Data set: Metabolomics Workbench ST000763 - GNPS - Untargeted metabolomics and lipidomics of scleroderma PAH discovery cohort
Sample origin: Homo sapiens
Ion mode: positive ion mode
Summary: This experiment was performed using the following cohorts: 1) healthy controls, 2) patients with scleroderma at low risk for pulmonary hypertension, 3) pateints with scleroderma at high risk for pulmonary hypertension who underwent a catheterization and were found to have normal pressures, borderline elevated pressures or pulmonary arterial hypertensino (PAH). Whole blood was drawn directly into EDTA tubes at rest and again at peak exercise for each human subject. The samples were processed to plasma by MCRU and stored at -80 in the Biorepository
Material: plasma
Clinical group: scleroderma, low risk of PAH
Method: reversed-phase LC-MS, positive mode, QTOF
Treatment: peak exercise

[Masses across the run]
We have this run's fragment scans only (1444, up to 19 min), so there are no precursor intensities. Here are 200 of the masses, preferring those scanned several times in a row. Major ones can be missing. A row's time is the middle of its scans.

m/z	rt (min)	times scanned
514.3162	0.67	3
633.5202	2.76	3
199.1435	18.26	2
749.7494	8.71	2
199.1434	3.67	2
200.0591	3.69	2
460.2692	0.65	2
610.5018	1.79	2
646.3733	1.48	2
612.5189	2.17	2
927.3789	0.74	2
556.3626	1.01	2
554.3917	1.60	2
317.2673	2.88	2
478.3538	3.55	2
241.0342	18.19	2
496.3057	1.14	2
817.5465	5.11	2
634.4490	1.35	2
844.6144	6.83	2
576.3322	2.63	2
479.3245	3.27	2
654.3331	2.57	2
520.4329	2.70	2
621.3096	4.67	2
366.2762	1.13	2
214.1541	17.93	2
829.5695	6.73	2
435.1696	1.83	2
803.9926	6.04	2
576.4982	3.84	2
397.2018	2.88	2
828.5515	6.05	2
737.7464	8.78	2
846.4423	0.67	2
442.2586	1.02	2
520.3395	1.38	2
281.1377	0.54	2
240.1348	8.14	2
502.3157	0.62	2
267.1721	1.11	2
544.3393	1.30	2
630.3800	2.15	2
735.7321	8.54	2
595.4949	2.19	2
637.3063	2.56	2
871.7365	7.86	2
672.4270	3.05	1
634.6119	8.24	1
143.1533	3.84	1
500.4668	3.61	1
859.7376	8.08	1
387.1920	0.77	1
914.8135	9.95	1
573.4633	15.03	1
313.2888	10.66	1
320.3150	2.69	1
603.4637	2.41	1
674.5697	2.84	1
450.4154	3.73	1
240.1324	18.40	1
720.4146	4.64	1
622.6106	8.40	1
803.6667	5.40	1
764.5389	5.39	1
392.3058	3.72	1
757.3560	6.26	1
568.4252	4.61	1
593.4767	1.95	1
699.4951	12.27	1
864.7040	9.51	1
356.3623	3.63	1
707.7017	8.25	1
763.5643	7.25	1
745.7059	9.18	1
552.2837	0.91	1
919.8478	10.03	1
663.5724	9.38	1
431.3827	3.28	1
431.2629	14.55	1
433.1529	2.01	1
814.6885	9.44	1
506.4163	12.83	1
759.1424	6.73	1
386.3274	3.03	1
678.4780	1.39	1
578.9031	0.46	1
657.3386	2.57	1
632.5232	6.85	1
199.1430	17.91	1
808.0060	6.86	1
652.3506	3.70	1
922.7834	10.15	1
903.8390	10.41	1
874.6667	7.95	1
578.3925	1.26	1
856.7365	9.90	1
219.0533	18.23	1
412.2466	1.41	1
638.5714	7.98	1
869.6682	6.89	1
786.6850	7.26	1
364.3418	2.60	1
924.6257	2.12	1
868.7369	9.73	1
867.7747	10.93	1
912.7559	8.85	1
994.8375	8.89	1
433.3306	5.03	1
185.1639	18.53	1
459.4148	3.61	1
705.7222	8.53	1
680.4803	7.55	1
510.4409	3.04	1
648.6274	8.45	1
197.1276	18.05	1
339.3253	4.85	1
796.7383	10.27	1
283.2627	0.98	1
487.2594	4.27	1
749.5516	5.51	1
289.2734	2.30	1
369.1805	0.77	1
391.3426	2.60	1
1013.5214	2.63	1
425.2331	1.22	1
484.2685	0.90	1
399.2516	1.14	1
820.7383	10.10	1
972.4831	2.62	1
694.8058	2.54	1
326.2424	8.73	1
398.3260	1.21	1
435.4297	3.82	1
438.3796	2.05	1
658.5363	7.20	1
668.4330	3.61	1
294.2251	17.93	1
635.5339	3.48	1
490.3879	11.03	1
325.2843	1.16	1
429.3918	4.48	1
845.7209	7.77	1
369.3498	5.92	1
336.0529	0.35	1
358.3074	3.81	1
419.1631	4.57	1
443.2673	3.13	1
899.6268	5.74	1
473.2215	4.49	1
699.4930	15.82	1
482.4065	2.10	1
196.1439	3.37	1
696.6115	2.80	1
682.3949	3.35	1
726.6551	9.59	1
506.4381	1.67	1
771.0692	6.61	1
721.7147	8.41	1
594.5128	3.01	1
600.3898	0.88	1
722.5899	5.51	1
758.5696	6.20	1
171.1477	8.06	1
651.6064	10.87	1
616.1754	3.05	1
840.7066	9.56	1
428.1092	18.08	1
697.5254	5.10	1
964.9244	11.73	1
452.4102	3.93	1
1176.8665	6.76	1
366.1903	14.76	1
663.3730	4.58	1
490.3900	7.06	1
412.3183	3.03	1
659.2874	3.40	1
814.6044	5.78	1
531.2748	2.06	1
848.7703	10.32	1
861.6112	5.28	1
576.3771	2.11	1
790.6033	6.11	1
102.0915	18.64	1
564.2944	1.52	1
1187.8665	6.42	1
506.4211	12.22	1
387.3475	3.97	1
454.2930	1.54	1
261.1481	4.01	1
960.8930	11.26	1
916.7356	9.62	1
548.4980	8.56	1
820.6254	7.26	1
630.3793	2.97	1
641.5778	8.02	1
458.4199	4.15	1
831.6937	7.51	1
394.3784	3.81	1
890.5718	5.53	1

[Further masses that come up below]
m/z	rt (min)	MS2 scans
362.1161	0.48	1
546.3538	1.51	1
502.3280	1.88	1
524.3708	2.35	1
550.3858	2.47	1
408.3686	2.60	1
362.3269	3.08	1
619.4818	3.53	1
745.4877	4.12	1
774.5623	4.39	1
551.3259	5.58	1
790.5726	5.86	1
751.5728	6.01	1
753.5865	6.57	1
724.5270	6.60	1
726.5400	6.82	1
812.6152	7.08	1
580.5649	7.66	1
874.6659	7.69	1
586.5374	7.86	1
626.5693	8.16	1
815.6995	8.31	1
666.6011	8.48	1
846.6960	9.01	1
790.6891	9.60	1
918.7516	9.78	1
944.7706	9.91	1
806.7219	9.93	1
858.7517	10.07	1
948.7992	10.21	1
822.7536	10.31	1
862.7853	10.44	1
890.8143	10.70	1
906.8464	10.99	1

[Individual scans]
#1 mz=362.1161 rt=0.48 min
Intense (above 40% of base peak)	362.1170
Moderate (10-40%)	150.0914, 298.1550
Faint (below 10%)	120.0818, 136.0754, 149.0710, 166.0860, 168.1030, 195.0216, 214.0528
[M+H]+ of C17H19N3O4S. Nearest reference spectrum Omeprazole sulfone, COc1ccc2[nH]c(S(=O)(=O)Cc3ncc(C)c(OC)c3C)nc2c1; the fit is partial, so an isomer is as likely.
Assigned peaks: 120.0818 C8H10N+; 136.0754 C8H10NO+; 149.0710 C8H9N2O+; 150.0914 C9H12NO+; 166.0860 C9H12NO2+; 168.1030 C9H14NO2+; 195.0216 C8H7N2O2S+; 214.0528 C9H12NO3S+; 298.1550 C17H20N3O2+ loss of O2S; 362.1170 C17H20N3O4S+ (precursor)

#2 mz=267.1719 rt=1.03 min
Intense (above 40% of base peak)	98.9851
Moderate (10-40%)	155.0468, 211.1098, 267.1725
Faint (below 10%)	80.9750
Tributyl phosphate, CCCCOP(=O)(OCCCC)OCCCC; C12H27O4P, [M+H]+. No standard was run. Class: Organic phosphoric acids and derivatives.
Assigned peaks: 98.9851 H4O4P+; 155.0468 C4H12O4P+; 211.1098 C8H20O4P+ (*OP(=O)(OCCCC)OCCCC); 267.1725 C12H28O4P+ (precursor)
Possible structures for C12H27O4P [M+H]+ (probability): Tributyl phosphate, CCCCOP(=O)(OCCCC)OCCCC: 0.92; not listed: 0.08

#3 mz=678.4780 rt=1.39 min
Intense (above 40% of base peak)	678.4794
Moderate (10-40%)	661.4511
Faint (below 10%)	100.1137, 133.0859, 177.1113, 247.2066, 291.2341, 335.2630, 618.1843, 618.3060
[M+NH4]+ of C35H64O11; a weak lead is CCCCCCCCCc1ccc(OCCOCCOCCOCCOCCOCCOCCOCCOCCOCCO)cc1 or something close to it.
Assigned peaks: 133.0859 C6H13O3+; 177.1113 C8H17O4+; 247.2066 C17H27O+; 661.4511 C35H65O11+ loss of NH3; 678.4794 C35H68NO11+ (precursor)
Possible structures for C35H64O11 [M+NH4]+ (probability): CCCCCCCCCc1ccc(OCCOCCOCCOCCOCCOCCOCCOCCOCCOCCO)cc1: 0.42; CCCCCCCCCc1ccccc1OCCOCCOCCOCCOCCOCCOCCOCCOCCOCCO: 0.10; CCCCCCC(C)(C)c1ccc(OCCOCCOCCOCCOCCOCCOCCOCCOCCOCCO)cc1: 0.06; CCC(C)CCC(CC)c1ccc(OCCOCCOCCOCCOCCOCCOCCOCCOCCOCCO)cc1: 0.05; CC(C)CCCCCCc1ccc(OCCOCCOCCOCCOCCOCCOCCOCCOCCOCCO)cc1: 0.04; not listed: 0.33

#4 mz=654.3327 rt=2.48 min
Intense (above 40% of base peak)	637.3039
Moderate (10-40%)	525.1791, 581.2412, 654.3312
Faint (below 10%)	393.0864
Tentatively CC(C)(C)c1ccc(OP2(=O)OCC3(CO2)COP(=O)(Oc2ccc(C(C)(C)C)cc2C(C)(C)C)OC3)c(C(C)(C)C)c1 (C33H50O8P2, [M+NH4]+).
Assigned peaks: 393.0864 C15H23O8P2+; 525.1791 C25H35O8P2+; 581.2412 C29H43O8P2+ loss of C4H11N; 637.3039 C33H51O8P2+ loss of NH3; 654.3312 C33H54NO8P2+ (precursor)
Possible structures for C33H50O8P2 [M+NH4]+ (probability): CC(C)(C)c1ccc(OP2(=O)OCC3(CO2)COP(=O)(Oc2ccc(C(C)(C)C)cc2C(C)(C)C)OC3)c(C(C)(C)C)c1: 0.63; not listed: 0.37

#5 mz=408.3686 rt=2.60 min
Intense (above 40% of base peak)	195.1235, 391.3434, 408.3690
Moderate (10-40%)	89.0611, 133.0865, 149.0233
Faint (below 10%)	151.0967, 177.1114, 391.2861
[M+NH4]+ of C22H46O5; a weak lead is 2-[2-[2-(2-tetradecoxyethoxy)ethoxy]ethoxy]ethanol, CCCCCCCCCCCCCCOCCOCCOCCOCCO or something close to it. Class: Organooxygen compounds.
Assigned peaks: 151.0967 C6H15O4+; 195.1235 C8H19O5+; 391.3434 C22H47O5+ loss of NH3; 408.3690 C22H50NO5+ (precursor)

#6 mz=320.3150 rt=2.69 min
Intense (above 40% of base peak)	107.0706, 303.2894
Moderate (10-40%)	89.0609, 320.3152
[M+NH4]+ of C18H38O3; a weak lead is 2-(2-tetradecoxyethoxy)ethanol, CCCCCCCCCCCCCCOCCOCCO or something close to it.
Assigned peaks: 107.0706 C4H11O3+; 303.2894 C18H39O3+ loss of NH3; 320.3152 C18H42NO3+ (precursor)

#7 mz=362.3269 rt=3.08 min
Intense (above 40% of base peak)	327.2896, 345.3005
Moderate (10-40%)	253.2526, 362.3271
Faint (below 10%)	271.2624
Likely the lipid MG 17:0 (C20H40O4, [M+NH4]+).
Assigned peaks: 253.2526 C17H33O+; 271.2624 C17H35O2+ loss of C3H9NO2; 327.2896 C20H39O3+ loss of H2O + NH3; 345.3005 C20H41O4+ loss of NH3; 362.3271 C20H44NO4+ (precursor)

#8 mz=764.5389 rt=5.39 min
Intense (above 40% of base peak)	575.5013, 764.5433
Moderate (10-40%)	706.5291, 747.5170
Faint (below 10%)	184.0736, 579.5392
Fragments are those of a phosphatidylglycerol (or its isomer BMP). Mass fits PG 34:2, C40H75O10P, as [M+NH4]+.
Assigned peaks: 575.5013 C37H67O4+; 747.5170 C40H76O10P+ loss of NH3; 764.5433 C40H79NO10P+ (precursor)

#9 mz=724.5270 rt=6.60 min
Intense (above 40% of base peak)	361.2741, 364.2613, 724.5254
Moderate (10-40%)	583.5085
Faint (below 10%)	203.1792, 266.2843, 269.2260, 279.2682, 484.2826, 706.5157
A weak lead: PE O-36:5, C41H74NO7P, [M+H]+.
Assigned peaks: 203.1792 C15H23+; 266.2843 C18H36N+; 269.2260 C20H29+; 279.2682 C19H35O+; 361.2741 C23H37O3+; 364.2613 C18H39NO4P+; 484.2826 C25H43NO6P+; 583.5085 C39H67O3+; 706.5157 C41H73NO6P+ loss of H2O; 724.5254 C41H75NO7P+ (precursor)

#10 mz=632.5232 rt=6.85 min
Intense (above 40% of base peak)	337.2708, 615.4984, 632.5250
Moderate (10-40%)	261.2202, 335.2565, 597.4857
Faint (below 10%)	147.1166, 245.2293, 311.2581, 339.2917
diacylglycerol; DG 18:2_18:3; C39H66O5; [M+NH4]+. Double-bond positions are not determined.
Assigned peaks: 147.1166 C11H15+; 261.2202 C18H29O+; 311.2581 C19H35O3+; 335.2565 C21H35O3+; 597.4857 C39H65O4+ loss of H2O + NH3; 615.4984 C39H67O5+ loss of NH3; 632.5250 C39H70NO5+ (precursor)

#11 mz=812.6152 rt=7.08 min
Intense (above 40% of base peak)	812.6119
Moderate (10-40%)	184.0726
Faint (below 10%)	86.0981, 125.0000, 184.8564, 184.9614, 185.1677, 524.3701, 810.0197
PC 38:3, C46H86NO8P, [M+H]+; phosphatidylcholine by its class-specific fragments.
Assigned peaks: 125.0000 C2H6O4P+; 184.0726 C5H15NO4P+; 524.3701 C26H55NO7P+; 812.6119 C46H87NO8P+ (precursor)

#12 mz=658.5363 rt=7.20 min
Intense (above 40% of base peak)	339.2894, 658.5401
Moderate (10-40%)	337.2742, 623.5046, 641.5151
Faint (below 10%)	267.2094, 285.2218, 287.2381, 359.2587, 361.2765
Level 3: DG 38:6 | C41H68O5 | [M+NH4]+.
Assigned peaks: 267.2094 C20H27+; 285.2218 C20H29O+; 287.2381 C20H31O+; 337.2742 C21H37O3+; 339.2894 C21H39O3+; 359.2587 C23H35O3+; 623.5046 C41H67O4+ loss of H2O + NH3; 641.5151 C41H69O5+ loss of NH3; 658.5401 C41H72NO5+ (precursor)

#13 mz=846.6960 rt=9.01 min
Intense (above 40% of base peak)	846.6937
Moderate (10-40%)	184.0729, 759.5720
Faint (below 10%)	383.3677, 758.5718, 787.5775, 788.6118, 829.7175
[M+H]+ of PC 40:0, C48H96NO8P (rule-based lipid annotation).
Assigned peaks: 184.0729 C5H15NO4P+; 383.3677 C28H47+; 788.6118 C44H87NO8P+ loss of C4H10; 846.6937 C48H97NO8P+ (precursor)

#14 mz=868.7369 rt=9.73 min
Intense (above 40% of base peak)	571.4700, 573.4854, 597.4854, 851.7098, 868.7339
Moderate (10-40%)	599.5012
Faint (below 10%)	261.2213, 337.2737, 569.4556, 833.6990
Level 3: TG 52:6 | C55H94O6 | [M+NH4]+.
Assigned peaks: 261.2213 C18H29O+; 337.2737 C21H37O3+; 569.4556 C37H61O4+; 571.4700 C37H63O4+; 573.4854 C37H65O4+; 597.4854 C39H65O4+; 599.5012 C39H67O4+; 833.6990 C55H93O5+ loss of H2O + NH3; 851.7098 C55H95O6+ loss of NH3; 868.7339 C55H98NO6+ (precursor)

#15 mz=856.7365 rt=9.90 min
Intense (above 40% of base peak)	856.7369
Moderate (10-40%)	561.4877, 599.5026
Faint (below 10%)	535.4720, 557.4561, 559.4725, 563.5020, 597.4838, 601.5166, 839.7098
Level 3: TG 51:5 | C54H94O6 | [M+NH4]+. Only the total of carbons and double bonds is known.
Assigned peaks: 535.4720 C34H63O4+; 557.4561 C36H61O4+; 559.4725 C36H63O4+; 561.4877 C36H65O4+; 563.5020 C36H67O4+; 599.5026 C39H67O4+; 601.5166 C39H69O4+; 839.7098 C54H95O6+ loss of NH3; 856.7369 C54H98NO6+ (precursor)

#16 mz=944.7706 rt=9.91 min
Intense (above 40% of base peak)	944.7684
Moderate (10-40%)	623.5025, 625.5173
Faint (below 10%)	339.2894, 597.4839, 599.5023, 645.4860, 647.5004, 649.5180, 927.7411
Lipid: TG 58:10 (C61H98O6, [M+NH4]+). Sum composition; the individual chains are not resolved.
Assigned peaks: 339.2894 C21H39O3+; 599.5023 C39H67O4+; 623.5025 C41H67O4+; 625.5173 C41H69O4+; 645.4860 C43H65O4+; 647.5004 C43H67O4+; 649.5180 C43H69O4+; 927.7411 C61H99O6+ loss of NH3; 944.7684 C61H102NO6+ (precursor)

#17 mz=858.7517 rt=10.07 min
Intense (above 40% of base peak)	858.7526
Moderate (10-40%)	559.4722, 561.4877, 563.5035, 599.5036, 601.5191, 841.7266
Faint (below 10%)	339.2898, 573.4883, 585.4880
[M+NH4]+ of TG 51:4, C54H96O6 (rule-based lipid annotation).
Assigned peaks: 339.2898 C21H39O3+; 559.4722 C36H63O4+; 561.4877 C36H65O4+; 563.5035 C36H67O4+; 573.4883 C37H65O4+; 585.4880 C38H65O4+; 599.5036 C39H67O4+; 601.5191 C39H69O4+; 841.7266 C54H97O6+ loss of NH3; 858.7526 C54H100NO6+ (precursor)

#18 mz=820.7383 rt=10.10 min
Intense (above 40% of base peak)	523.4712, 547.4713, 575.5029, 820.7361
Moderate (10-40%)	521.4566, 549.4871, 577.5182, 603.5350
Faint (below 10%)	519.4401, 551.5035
triacylglycerol; TG 48:2; C51H94O6; [M+NH4]+.
Assigned peaks: 519.4401 C33H59O4+; 521.4566 C33H61O4+; 523.4712 C33H63O4+; 547.4713 C35H63O4+; 549.4871 C35H65O4+; 551.5035 C35H67O4+; 575.5029 C37H67O4+; 577.5182 C37H69O4+; 603.5350 C39H71O4+; 820.7361 C51H98NO6+ (precursor)

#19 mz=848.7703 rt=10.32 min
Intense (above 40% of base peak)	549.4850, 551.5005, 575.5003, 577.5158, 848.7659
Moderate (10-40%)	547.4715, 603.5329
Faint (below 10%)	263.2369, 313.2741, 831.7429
Lipid: TG 50:2 (C53H98O6, [M+NH4]+).
Assigned peaks: 263.2369 C18H31O+; 313.2741 C19H37O3+; 547.4715 C35H63O4+; 549.4850 C35H65O4+; 551.5005 C35H67O4+; 575.5003 C37H67O4+; 577.5158 C37H69O4+; 603.5329 C39H71O4+; 831.7429 C53H99O6+ loss of NH3; 848.7659 C53H102NO6+ (precursor)

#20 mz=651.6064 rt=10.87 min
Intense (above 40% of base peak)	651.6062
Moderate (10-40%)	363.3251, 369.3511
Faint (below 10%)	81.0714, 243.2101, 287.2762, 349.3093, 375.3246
A weak lead: CE 18:1, C45H78O2, [M+H]+.
Assigned peaks: 243.2101 C18H27+; 349.3093 C23H41O2+; 363.3251 C24H43O2+; 369.3511 C27H45+; 375.3246 C25H43O2+; 651.6062 C45H79O2+ (precursor)

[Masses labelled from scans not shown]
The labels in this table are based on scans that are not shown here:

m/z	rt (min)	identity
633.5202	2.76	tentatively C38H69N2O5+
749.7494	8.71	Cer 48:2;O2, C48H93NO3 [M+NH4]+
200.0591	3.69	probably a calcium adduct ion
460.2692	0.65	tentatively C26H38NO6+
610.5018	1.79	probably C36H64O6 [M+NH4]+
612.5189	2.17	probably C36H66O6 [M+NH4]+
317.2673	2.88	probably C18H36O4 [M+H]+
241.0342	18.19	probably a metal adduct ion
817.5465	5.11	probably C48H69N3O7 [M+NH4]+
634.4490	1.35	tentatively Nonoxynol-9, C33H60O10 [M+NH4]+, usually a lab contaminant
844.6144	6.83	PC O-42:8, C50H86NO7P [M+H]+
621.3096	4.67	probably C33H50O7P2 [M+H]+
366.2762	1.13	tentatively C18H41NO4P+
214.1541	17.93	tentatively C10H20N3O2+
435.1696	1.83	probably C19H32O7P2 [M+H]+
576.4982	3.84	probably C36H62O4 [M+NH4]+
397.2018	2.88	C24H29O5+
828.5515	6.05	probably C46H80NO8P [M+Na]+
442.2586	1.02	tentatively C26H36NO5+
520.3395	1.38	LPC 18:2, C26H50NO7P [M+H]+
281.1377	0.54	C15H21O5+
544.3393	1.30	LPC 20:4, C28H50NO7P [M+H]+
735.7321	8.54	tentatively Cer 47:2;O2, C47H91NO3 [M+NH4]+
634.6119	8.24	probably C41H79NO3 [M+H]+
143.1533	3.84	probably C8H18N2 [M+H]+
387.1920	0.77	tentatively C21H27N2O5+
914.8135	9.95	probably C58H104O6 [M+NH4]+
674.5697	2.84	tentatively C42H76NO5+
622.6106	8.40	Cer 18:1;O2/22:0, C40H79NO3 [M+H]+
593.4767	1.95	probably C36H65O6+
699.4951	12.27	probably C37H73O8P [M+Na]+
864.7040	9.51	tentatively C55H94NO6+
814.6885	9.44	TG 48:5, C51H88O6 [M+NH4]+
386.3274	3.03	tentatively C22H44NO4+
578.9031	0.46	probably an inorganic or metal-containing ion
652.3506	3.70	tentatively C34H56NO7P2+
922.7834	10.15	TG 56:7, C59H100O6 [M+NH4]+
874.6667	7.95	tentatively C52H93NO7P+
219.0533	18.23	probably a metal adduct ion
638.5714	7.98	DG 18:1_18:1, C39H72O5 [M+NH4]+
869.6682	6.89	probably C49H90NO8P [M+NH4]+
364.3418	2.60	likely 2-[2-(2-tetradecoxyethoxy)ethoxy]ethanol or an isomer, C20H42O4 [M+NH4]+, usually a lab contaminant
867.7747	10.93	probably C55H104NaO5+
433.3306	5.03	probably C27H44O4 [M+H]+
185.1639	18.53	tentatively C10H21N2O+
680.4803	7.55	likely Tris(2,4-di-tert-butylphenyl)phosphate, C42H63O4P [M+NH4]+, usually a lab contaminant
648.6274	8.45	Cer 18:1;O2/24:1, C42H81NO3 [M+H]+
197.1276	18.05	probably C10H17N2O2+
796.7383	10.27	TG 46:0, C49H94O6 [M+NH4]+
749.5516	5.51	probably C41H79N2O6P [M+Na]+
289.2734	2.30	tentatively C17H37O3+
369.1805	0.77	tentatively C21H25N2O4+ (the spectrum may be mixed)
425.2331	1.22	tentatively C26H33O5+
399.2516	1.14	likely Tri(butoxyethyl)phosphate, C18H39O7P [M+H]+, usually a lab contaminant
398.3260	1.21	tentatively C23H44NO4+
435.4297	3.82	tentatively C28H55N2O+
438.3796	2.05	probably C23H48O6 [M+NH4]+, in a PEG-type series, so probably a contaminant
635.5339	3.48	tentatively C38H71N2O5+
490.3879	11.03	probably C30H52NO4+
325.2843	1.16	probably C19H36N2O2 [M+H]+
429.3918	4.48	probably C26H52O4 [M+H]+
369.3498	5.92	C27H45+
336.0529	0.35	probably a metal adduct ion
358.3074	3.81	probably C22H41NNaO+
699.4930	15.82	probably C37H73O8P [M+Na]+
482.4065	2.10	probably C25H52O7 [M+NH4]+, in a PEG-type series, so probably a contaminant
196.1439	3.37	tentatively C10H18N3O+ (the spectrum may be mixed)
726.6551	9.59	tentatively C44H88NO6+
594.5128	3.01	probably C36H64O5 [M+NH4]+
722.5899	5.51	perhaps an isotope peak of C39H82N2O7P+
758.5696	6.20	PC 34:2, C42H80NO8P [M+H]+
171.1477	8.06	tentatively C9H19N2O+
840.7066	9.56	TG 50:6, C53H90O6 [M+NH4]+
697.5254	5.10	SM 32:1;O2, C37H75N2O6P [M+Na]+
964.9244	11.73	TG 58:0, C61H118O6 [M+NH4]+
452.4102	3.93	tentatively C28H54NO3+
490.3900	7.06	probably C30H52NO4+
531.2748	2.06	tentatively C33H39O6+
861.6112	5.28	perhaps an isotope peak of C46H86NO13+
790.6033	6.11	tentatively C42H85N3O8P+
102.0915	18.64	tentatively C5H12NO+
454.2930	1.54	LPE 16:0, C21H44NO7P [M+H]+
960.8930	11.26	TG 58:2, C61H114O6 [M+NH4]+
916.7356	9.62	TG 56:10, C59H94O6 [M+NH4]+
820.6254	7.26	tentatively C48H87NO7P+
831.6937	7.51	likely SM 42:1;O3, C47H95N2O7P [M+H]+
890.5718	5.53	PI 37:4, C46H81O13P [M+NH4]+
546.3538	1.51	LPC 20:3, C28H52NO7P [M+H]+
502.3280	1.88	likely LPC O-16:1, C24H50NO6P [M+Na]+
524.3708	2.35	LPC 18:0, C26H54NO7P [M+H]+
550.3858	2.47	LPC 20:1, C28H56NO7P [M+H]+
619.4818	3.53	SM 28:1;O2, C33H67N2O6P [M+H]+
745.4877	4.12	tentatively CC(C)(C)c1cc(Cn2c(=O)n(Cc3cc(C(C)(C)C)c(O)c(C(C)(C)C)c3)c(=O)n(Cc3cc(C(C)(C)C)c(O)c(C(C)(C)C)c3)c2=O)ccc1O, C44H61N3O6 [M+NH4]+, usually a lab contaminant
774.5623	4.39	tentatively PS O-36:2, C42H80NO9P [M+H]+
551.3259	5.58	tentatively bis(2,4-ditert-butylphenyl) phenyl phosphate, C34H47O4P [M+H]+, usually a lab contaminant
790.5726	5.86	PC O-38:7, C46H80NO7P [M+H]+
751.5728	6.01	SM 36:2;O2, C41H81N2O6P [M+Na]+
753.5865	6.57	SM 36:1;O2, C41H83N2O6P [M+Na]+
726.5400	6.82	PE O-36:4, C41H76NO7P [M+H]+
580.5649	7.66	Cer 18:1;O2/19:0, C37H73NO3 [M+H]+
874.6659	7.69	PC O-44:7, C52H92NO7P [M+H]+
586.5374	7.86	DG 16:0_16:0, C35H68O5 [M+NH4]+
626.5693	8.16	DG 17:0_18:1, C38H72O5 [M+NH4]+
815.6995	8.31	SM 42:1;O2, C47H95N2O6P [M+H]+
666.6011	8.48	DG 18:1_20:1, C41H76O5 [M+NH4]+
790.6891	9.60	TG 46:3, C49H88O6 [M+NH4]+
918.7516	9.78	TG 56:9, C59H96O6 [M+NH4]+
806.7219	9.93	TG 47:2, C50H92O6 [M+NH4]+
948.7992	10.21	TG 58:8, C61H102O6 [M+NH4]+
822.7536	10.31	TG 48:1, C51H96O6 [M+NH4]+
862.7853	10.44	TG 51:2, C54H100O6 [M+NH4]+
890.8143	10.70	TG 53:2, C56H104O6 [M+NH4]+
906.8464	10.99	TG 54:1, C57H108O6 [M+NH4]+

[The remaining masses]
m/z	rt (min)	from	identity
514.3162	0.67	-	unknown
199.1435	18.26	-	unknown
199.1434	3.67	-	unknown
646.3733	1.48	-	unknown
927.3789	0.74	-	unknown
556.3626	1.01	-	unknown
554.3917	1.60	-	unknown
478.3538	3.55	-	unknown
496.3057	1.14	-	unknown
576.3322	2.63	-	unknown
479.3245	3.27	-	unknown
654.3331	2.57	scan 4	tentatively CC(C)(C)c1ccc(OP2(=O)OCC3(CO2)COP(=O)(Oc2ccc(C(C)(C)C)cc2C(C)(C)C)OC3)c(C(C)(C)C)c1, C33H50O8P2 [M+NH4]+, usually a lab contaminant
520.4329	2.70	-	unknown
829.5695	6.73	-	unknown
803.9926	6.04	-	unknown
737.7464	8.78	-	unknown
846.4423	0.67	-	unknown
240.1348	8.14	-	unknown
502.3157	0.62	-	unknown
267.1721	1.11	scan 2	Tributyl phosphate, C12H27O4P [M+H]+, usually a lab contaminant
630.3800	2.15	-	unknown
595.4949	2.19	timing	probably [M+H]+ of the molecule that gives 612.5189 (C36H66O6)
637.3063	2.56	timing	probably [M+H]+ of the molecule that gives 654.3331 (C33H50O8P2), usually a lab contaminant
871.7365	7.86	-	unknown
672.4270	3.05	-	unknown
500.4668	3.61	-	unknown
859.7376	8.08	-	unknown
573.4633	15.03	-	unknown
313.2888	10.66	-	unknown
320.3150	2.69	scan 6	tentatively 2-(2-tetradecoxyethoxy)ethanol or an isomer, C18H38O3 [M+NH4]+, usually a lab contaminant
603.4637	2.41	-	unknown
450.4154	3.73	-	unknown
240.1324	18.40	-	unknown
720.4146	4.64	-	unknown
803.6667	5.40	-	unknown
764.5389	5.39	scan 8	PG 34:2 or its isomer BMP, C40H75O10P [M+NH4]+
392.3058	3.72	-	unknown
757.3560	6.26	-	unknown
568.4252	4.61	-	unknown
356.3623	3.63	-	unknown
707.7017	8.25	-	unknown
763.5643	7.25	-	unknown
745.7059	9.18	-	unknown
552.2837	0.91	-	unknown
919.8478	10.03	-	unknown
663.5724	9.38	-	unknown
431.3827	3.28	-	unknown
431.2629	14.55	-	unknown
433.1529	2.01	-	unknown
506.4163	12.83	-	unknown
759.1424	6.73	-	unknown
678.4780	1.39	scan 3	tentatively CCCCCCCCCc1ccc(OCCOCCOCCOCCOCCOCCOCCOCCOCCOCCO)cc1 or an isomer, C35H64O11 [M+NH4]+, usually a lab contaminant
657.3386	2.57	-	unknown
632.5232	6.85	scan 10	DG 18:2_18:3, C39H66O5 [M+NH4]+
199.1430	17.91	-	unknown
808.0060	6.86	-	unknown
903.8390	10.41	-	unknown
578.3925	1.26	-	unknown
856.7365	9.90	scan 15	TG 51:5, C54H94O6 [M+NH4]+
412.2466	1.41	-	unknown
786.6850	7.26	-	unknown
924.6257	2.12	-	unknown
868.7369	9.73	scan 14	TG 52:6, C55H94O6 [M+NH4]+
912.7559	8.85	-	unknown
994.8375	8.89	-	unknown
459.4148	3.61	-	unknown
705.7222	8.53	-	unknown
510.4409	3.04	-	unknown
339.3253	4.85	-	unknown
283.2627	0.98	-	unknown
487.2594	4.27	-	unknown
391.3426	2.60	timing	probably [M+H]+ of the molecule that gives 408.3686 (C22H46O5), usually a lab contaminant
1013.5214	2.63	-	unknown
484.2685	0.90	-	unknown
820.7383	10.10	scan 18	TG 48:2, C51H94O6 [M+NH4]+
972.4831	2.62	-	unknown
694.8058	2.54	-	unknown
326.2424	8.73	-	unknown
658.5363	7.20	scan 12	DG 38:6, C41H68O5 [M+NH4]+
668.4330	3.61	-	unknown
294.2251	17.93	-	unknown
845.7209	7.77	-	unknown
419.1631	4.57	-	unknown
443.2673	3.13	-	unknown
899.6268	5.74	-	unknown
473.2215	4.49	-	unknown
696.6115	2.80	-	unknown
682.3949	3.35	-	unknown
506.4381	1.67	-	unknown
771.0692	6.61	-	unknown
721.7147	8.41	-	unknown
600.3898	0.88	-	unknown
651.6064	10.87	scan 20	tentatively CE 18:1, C45H78O2 [M+H]+
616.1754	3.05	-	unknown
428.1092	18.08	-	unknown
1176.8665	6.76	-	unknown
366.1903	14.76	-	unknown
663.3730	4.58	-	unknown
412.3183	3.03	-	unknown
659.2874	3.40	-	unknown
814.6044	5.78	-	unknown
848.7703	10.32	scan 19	TG 50:2, C53H98O6 [M+NH4]+
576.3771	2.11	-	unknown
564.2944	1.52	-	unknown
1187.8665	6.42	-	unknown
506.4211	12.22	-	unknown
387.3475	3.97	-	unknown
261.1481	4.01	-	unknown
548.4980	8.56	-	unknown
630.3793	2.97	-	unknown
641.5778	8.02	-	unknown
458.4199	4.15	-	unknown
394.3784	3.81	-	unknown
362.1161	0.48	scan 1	tentatively Omeprazole sulfone or an isomer, C17H19N3O4S [M+H]+
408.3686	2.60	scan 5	tentatively 2-[2-[2-(2-tetradecoxyethoxy)ethoxy]ethoxy]ethanol or an isomer, C22H46O5 [M+NH4]+, usually a lab contaminant
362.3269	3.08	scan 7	likely MG 17:0, C20H40O4 [M+NH4]+
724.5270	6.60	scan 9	tentatively PE O-36:5, C41H74NO7P [M+H]+
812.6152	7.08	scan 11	PC 38:3, C46H86NO8P [M+H]+
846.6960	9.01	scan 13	PC 40:0, C48H96NO8P [M+H]+
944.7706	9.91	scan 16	TG 58:10, C61H98O6 [M+NH4]+
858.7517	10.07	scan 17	TG 51:4, C54H96O6 [M+NH4]+

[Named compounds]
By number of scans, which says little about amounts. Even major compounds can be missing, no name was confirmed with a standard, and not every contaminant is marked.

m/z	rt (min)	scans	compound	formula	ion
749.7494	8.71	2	Cer 48:2;O2	C48H93NO3	[M+NH4]+
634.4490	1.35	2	tentatively Nonoxynol-9, usually a lab contaminant	C33H60O10	[M+NH4]+
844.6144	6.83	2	PC O-42:8	C50H86NO7P	[M+H]+
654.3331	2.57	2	tentatively CC(C)(C)c1ccc(OP2(=O)OCC3(CO2)COP(=O)(Oc2ccc(C(C)(C)C)cc2C(C)(C)C)OC3)c(C(C)(C)C)c1, usually a lab contaminant	C33H50O8P2	[M+NH4]+
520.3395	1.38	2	LPC 18:2	C26H50NO7P	[M+H]+
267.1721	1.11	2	Tributyl phosphate, usually a lab contaminant	C12H27O4P	[M+H]+
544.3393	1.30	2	LPC 20:4	C28H50NO7P	[M+H]+
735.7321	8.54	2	tentatively Cer 47:2;O2	C47H91NO3	[M+NH4]+
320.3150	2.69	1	tentatively 2-(2-tetradecoxyethoxy)ethanol or an isomer, usually a lab contaminant	C18H38O3	[M+NH4]+
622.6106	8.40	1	Cer 18:1;O2/22:0	C40H79NO3	[M+H]+
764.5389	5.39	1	PG 34:2 or its isomer BMP	C40H75O10P	[M+NH4]+
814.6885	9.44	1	TG 48:5	C51H88O6	[M+NH4]+
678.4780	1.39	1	tentatively CCCCCCCCCc1ccc(OCCOCCOCCOCCOCCOCCOCCOCCOCCOCCO)cc1 or an isomer, usually a lab contaminant	C35H64O11	[M+NH4]+
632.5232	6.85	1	DG 18:2_18:3	C39H66O5	[M+NH4]+
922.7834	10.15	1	TG 56:7	C59H100O6	[M+NH4]+
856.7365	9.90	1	TG 51:5	C54H94O6	[M+NH4]+
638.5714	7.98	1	DG 18:1_18:1	C39H72O5	[M+NH4]+
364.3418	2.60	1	likely 2-[2-(2-tetradecoxyethoxy)ethoxy]ethanol or an isomer, usually a lab contaminant	C20H42O4	[M+NH4]+
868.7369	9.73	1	TG 52:6	C55H94O6	[M+NH4]+
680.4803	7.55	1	likely Tris(2,4-di-tert-butylphenyl)phosphate, usually a lab contaminant	C42H63O4P	[M+NH4]+
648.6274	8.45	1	Cer 18:1;O2/24:1	C42H81NO3	[M+H]+
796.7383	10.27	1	TG 46:0	C49H94O6	[M+NH4]+
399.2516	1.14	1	likely Tri(butoxyethyl)phosphate, usually a lab contaminant	C18H39O7P	[M+H]+
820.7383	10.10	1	TG 48:2	C51H94O6	[M+NH4]+
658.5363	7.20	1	DG 38:6	C41H68O5	[M+NH4]+
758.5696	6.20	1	PC 34:2	C42H80NO8P	[M+H]+
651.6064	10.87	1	tentatively CE 18:1	C45H78O2	[M+H]+
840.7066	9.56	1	TG 50:6	C53H90O6	[M+NH4]+
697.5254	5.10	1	SM 32:1;O2	C37H75N2O6P	[M+Na]+
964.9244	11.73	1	TG 58:0	C61H118O6	[M+NH4]+
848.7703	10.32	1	TG 50:2	C53H98O6	[M+NH4]+
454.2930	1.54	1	LPE 16:0	C21H44NO7P	[M+H]+
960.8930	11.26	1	TG 58:2	C61H114O6	[M+NH4]+
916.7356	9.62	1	TG 56:10	C59H94O6	[M+NH4]+
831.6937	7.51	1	likely SM 42:1;O3	C47H95N2O7P	[M+H]+
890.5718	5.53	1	PI 37:4	C46H81O13P	[M+NH4]+
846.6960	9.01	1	PC 40:0	C48H96NO8P	[M+H]+
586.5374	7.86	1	DG 16:0_16:0	C35H68O5	[M+NH4]+
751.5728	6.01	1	SM 36:2;O2	C41H81N2O6P	[M+Na]+
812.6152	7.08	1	PC 38:3	C46H86NO8P	[M+H]+
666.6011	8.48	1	DG 18:1_20:1	C41H76O5	[M+NH4]+
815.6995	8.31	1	SM 42:1;O2	C47H95N2O6P	[M+H]+
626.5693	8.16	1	DG 17:0_18:1	C38H72O5	[M+NH4]+
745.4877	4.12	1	tentatively CC(C)(C)c1cc(Cn2c(=O)n(Cc3cc(C(C)(C)C)c(O)c(C(C)(C)C)c3)c(=O)n(Cc3cc(C(C)(C)C)c(O)c(C(C)(C)C)c3)c2=O)ccc1O, usually a lab contaminant	C44H61N3O6	[M+NH4]+
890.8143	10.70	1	TG 53:2	C56H104O6	[M+NH4]+
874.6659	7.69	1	PC O-44:7	C52H92NO7P	[M+H]+
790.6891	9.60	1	TG 46:3	C49H88O6	[M+NH4]+
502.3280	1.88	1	likely LPC O-16:1	C24H50NO6P	[M+Na]+
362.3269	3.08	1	likely MG 17:0	C20H40O4	[M+NH4]+
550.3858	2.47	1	LPC 20:1	C28H56NO7P	[M+H]+
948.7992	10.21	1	TG 58:8	C61H102O6	[M+NH4]+
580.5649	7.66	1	Cer 18:1;O2/19:0	C37H73NO3	[M+H]+
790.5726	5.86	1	PC O-38:7	C46H80NO7P	[M+H]+
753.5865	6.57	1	SM 36:1;O2	C41H83N2O6P	[M+Na]+
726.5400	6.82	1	PE O-36:4	C41H76NO7P	[M+H]+
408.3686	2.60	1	tentatively 2-[2-[2-(2-tetradecoxyethoxy)ethoxy]ethoxy]ethanol or an isomer, usually a lab contaminant	C22H46O5	[M+NH4]+
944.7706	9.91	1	TG 58:10	C61H98O6	[M+NH4]+
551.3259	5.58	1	tentatively bis(2,4-ditert-butylphenyl) phenyl phosphate, usually a lab contaminant	C34H47O4P	[M+H]+
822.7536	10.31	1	TG 48:1	C51H96O6	[M+NH4]+
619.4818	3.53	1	SM 28:1;O2	C33H67N2O6P	[M+H]+
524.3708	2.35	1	LPC 18:0	C26H54NO7P	[M+H]+
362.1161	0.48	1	tentatively Omeprazole sulfone or an isomer	C17H19N3O4S	[M+H]+
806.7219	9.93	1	TG 47:2	C50H92O6	[M+NH4]+
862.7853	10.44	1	TG 51:2	C54H100O6	[M+NH4]+
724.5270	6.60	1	tentatively PE O-36:5	C41H74NO7P	[M+H]+
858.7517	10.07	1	TG 51:4	C54H96O6	[M+NH4]+
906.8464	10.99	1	TG 54:1	C57H108O6	[M+NH4]+
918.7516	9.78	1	TG 56:9	C59H96O6	[M+NH4]+
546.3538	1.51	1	LPC 20:3	C28H52NO7P	[M+H]+
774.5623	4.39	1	tentatively PS O-36:2	C42H80NO9P	[M+H]+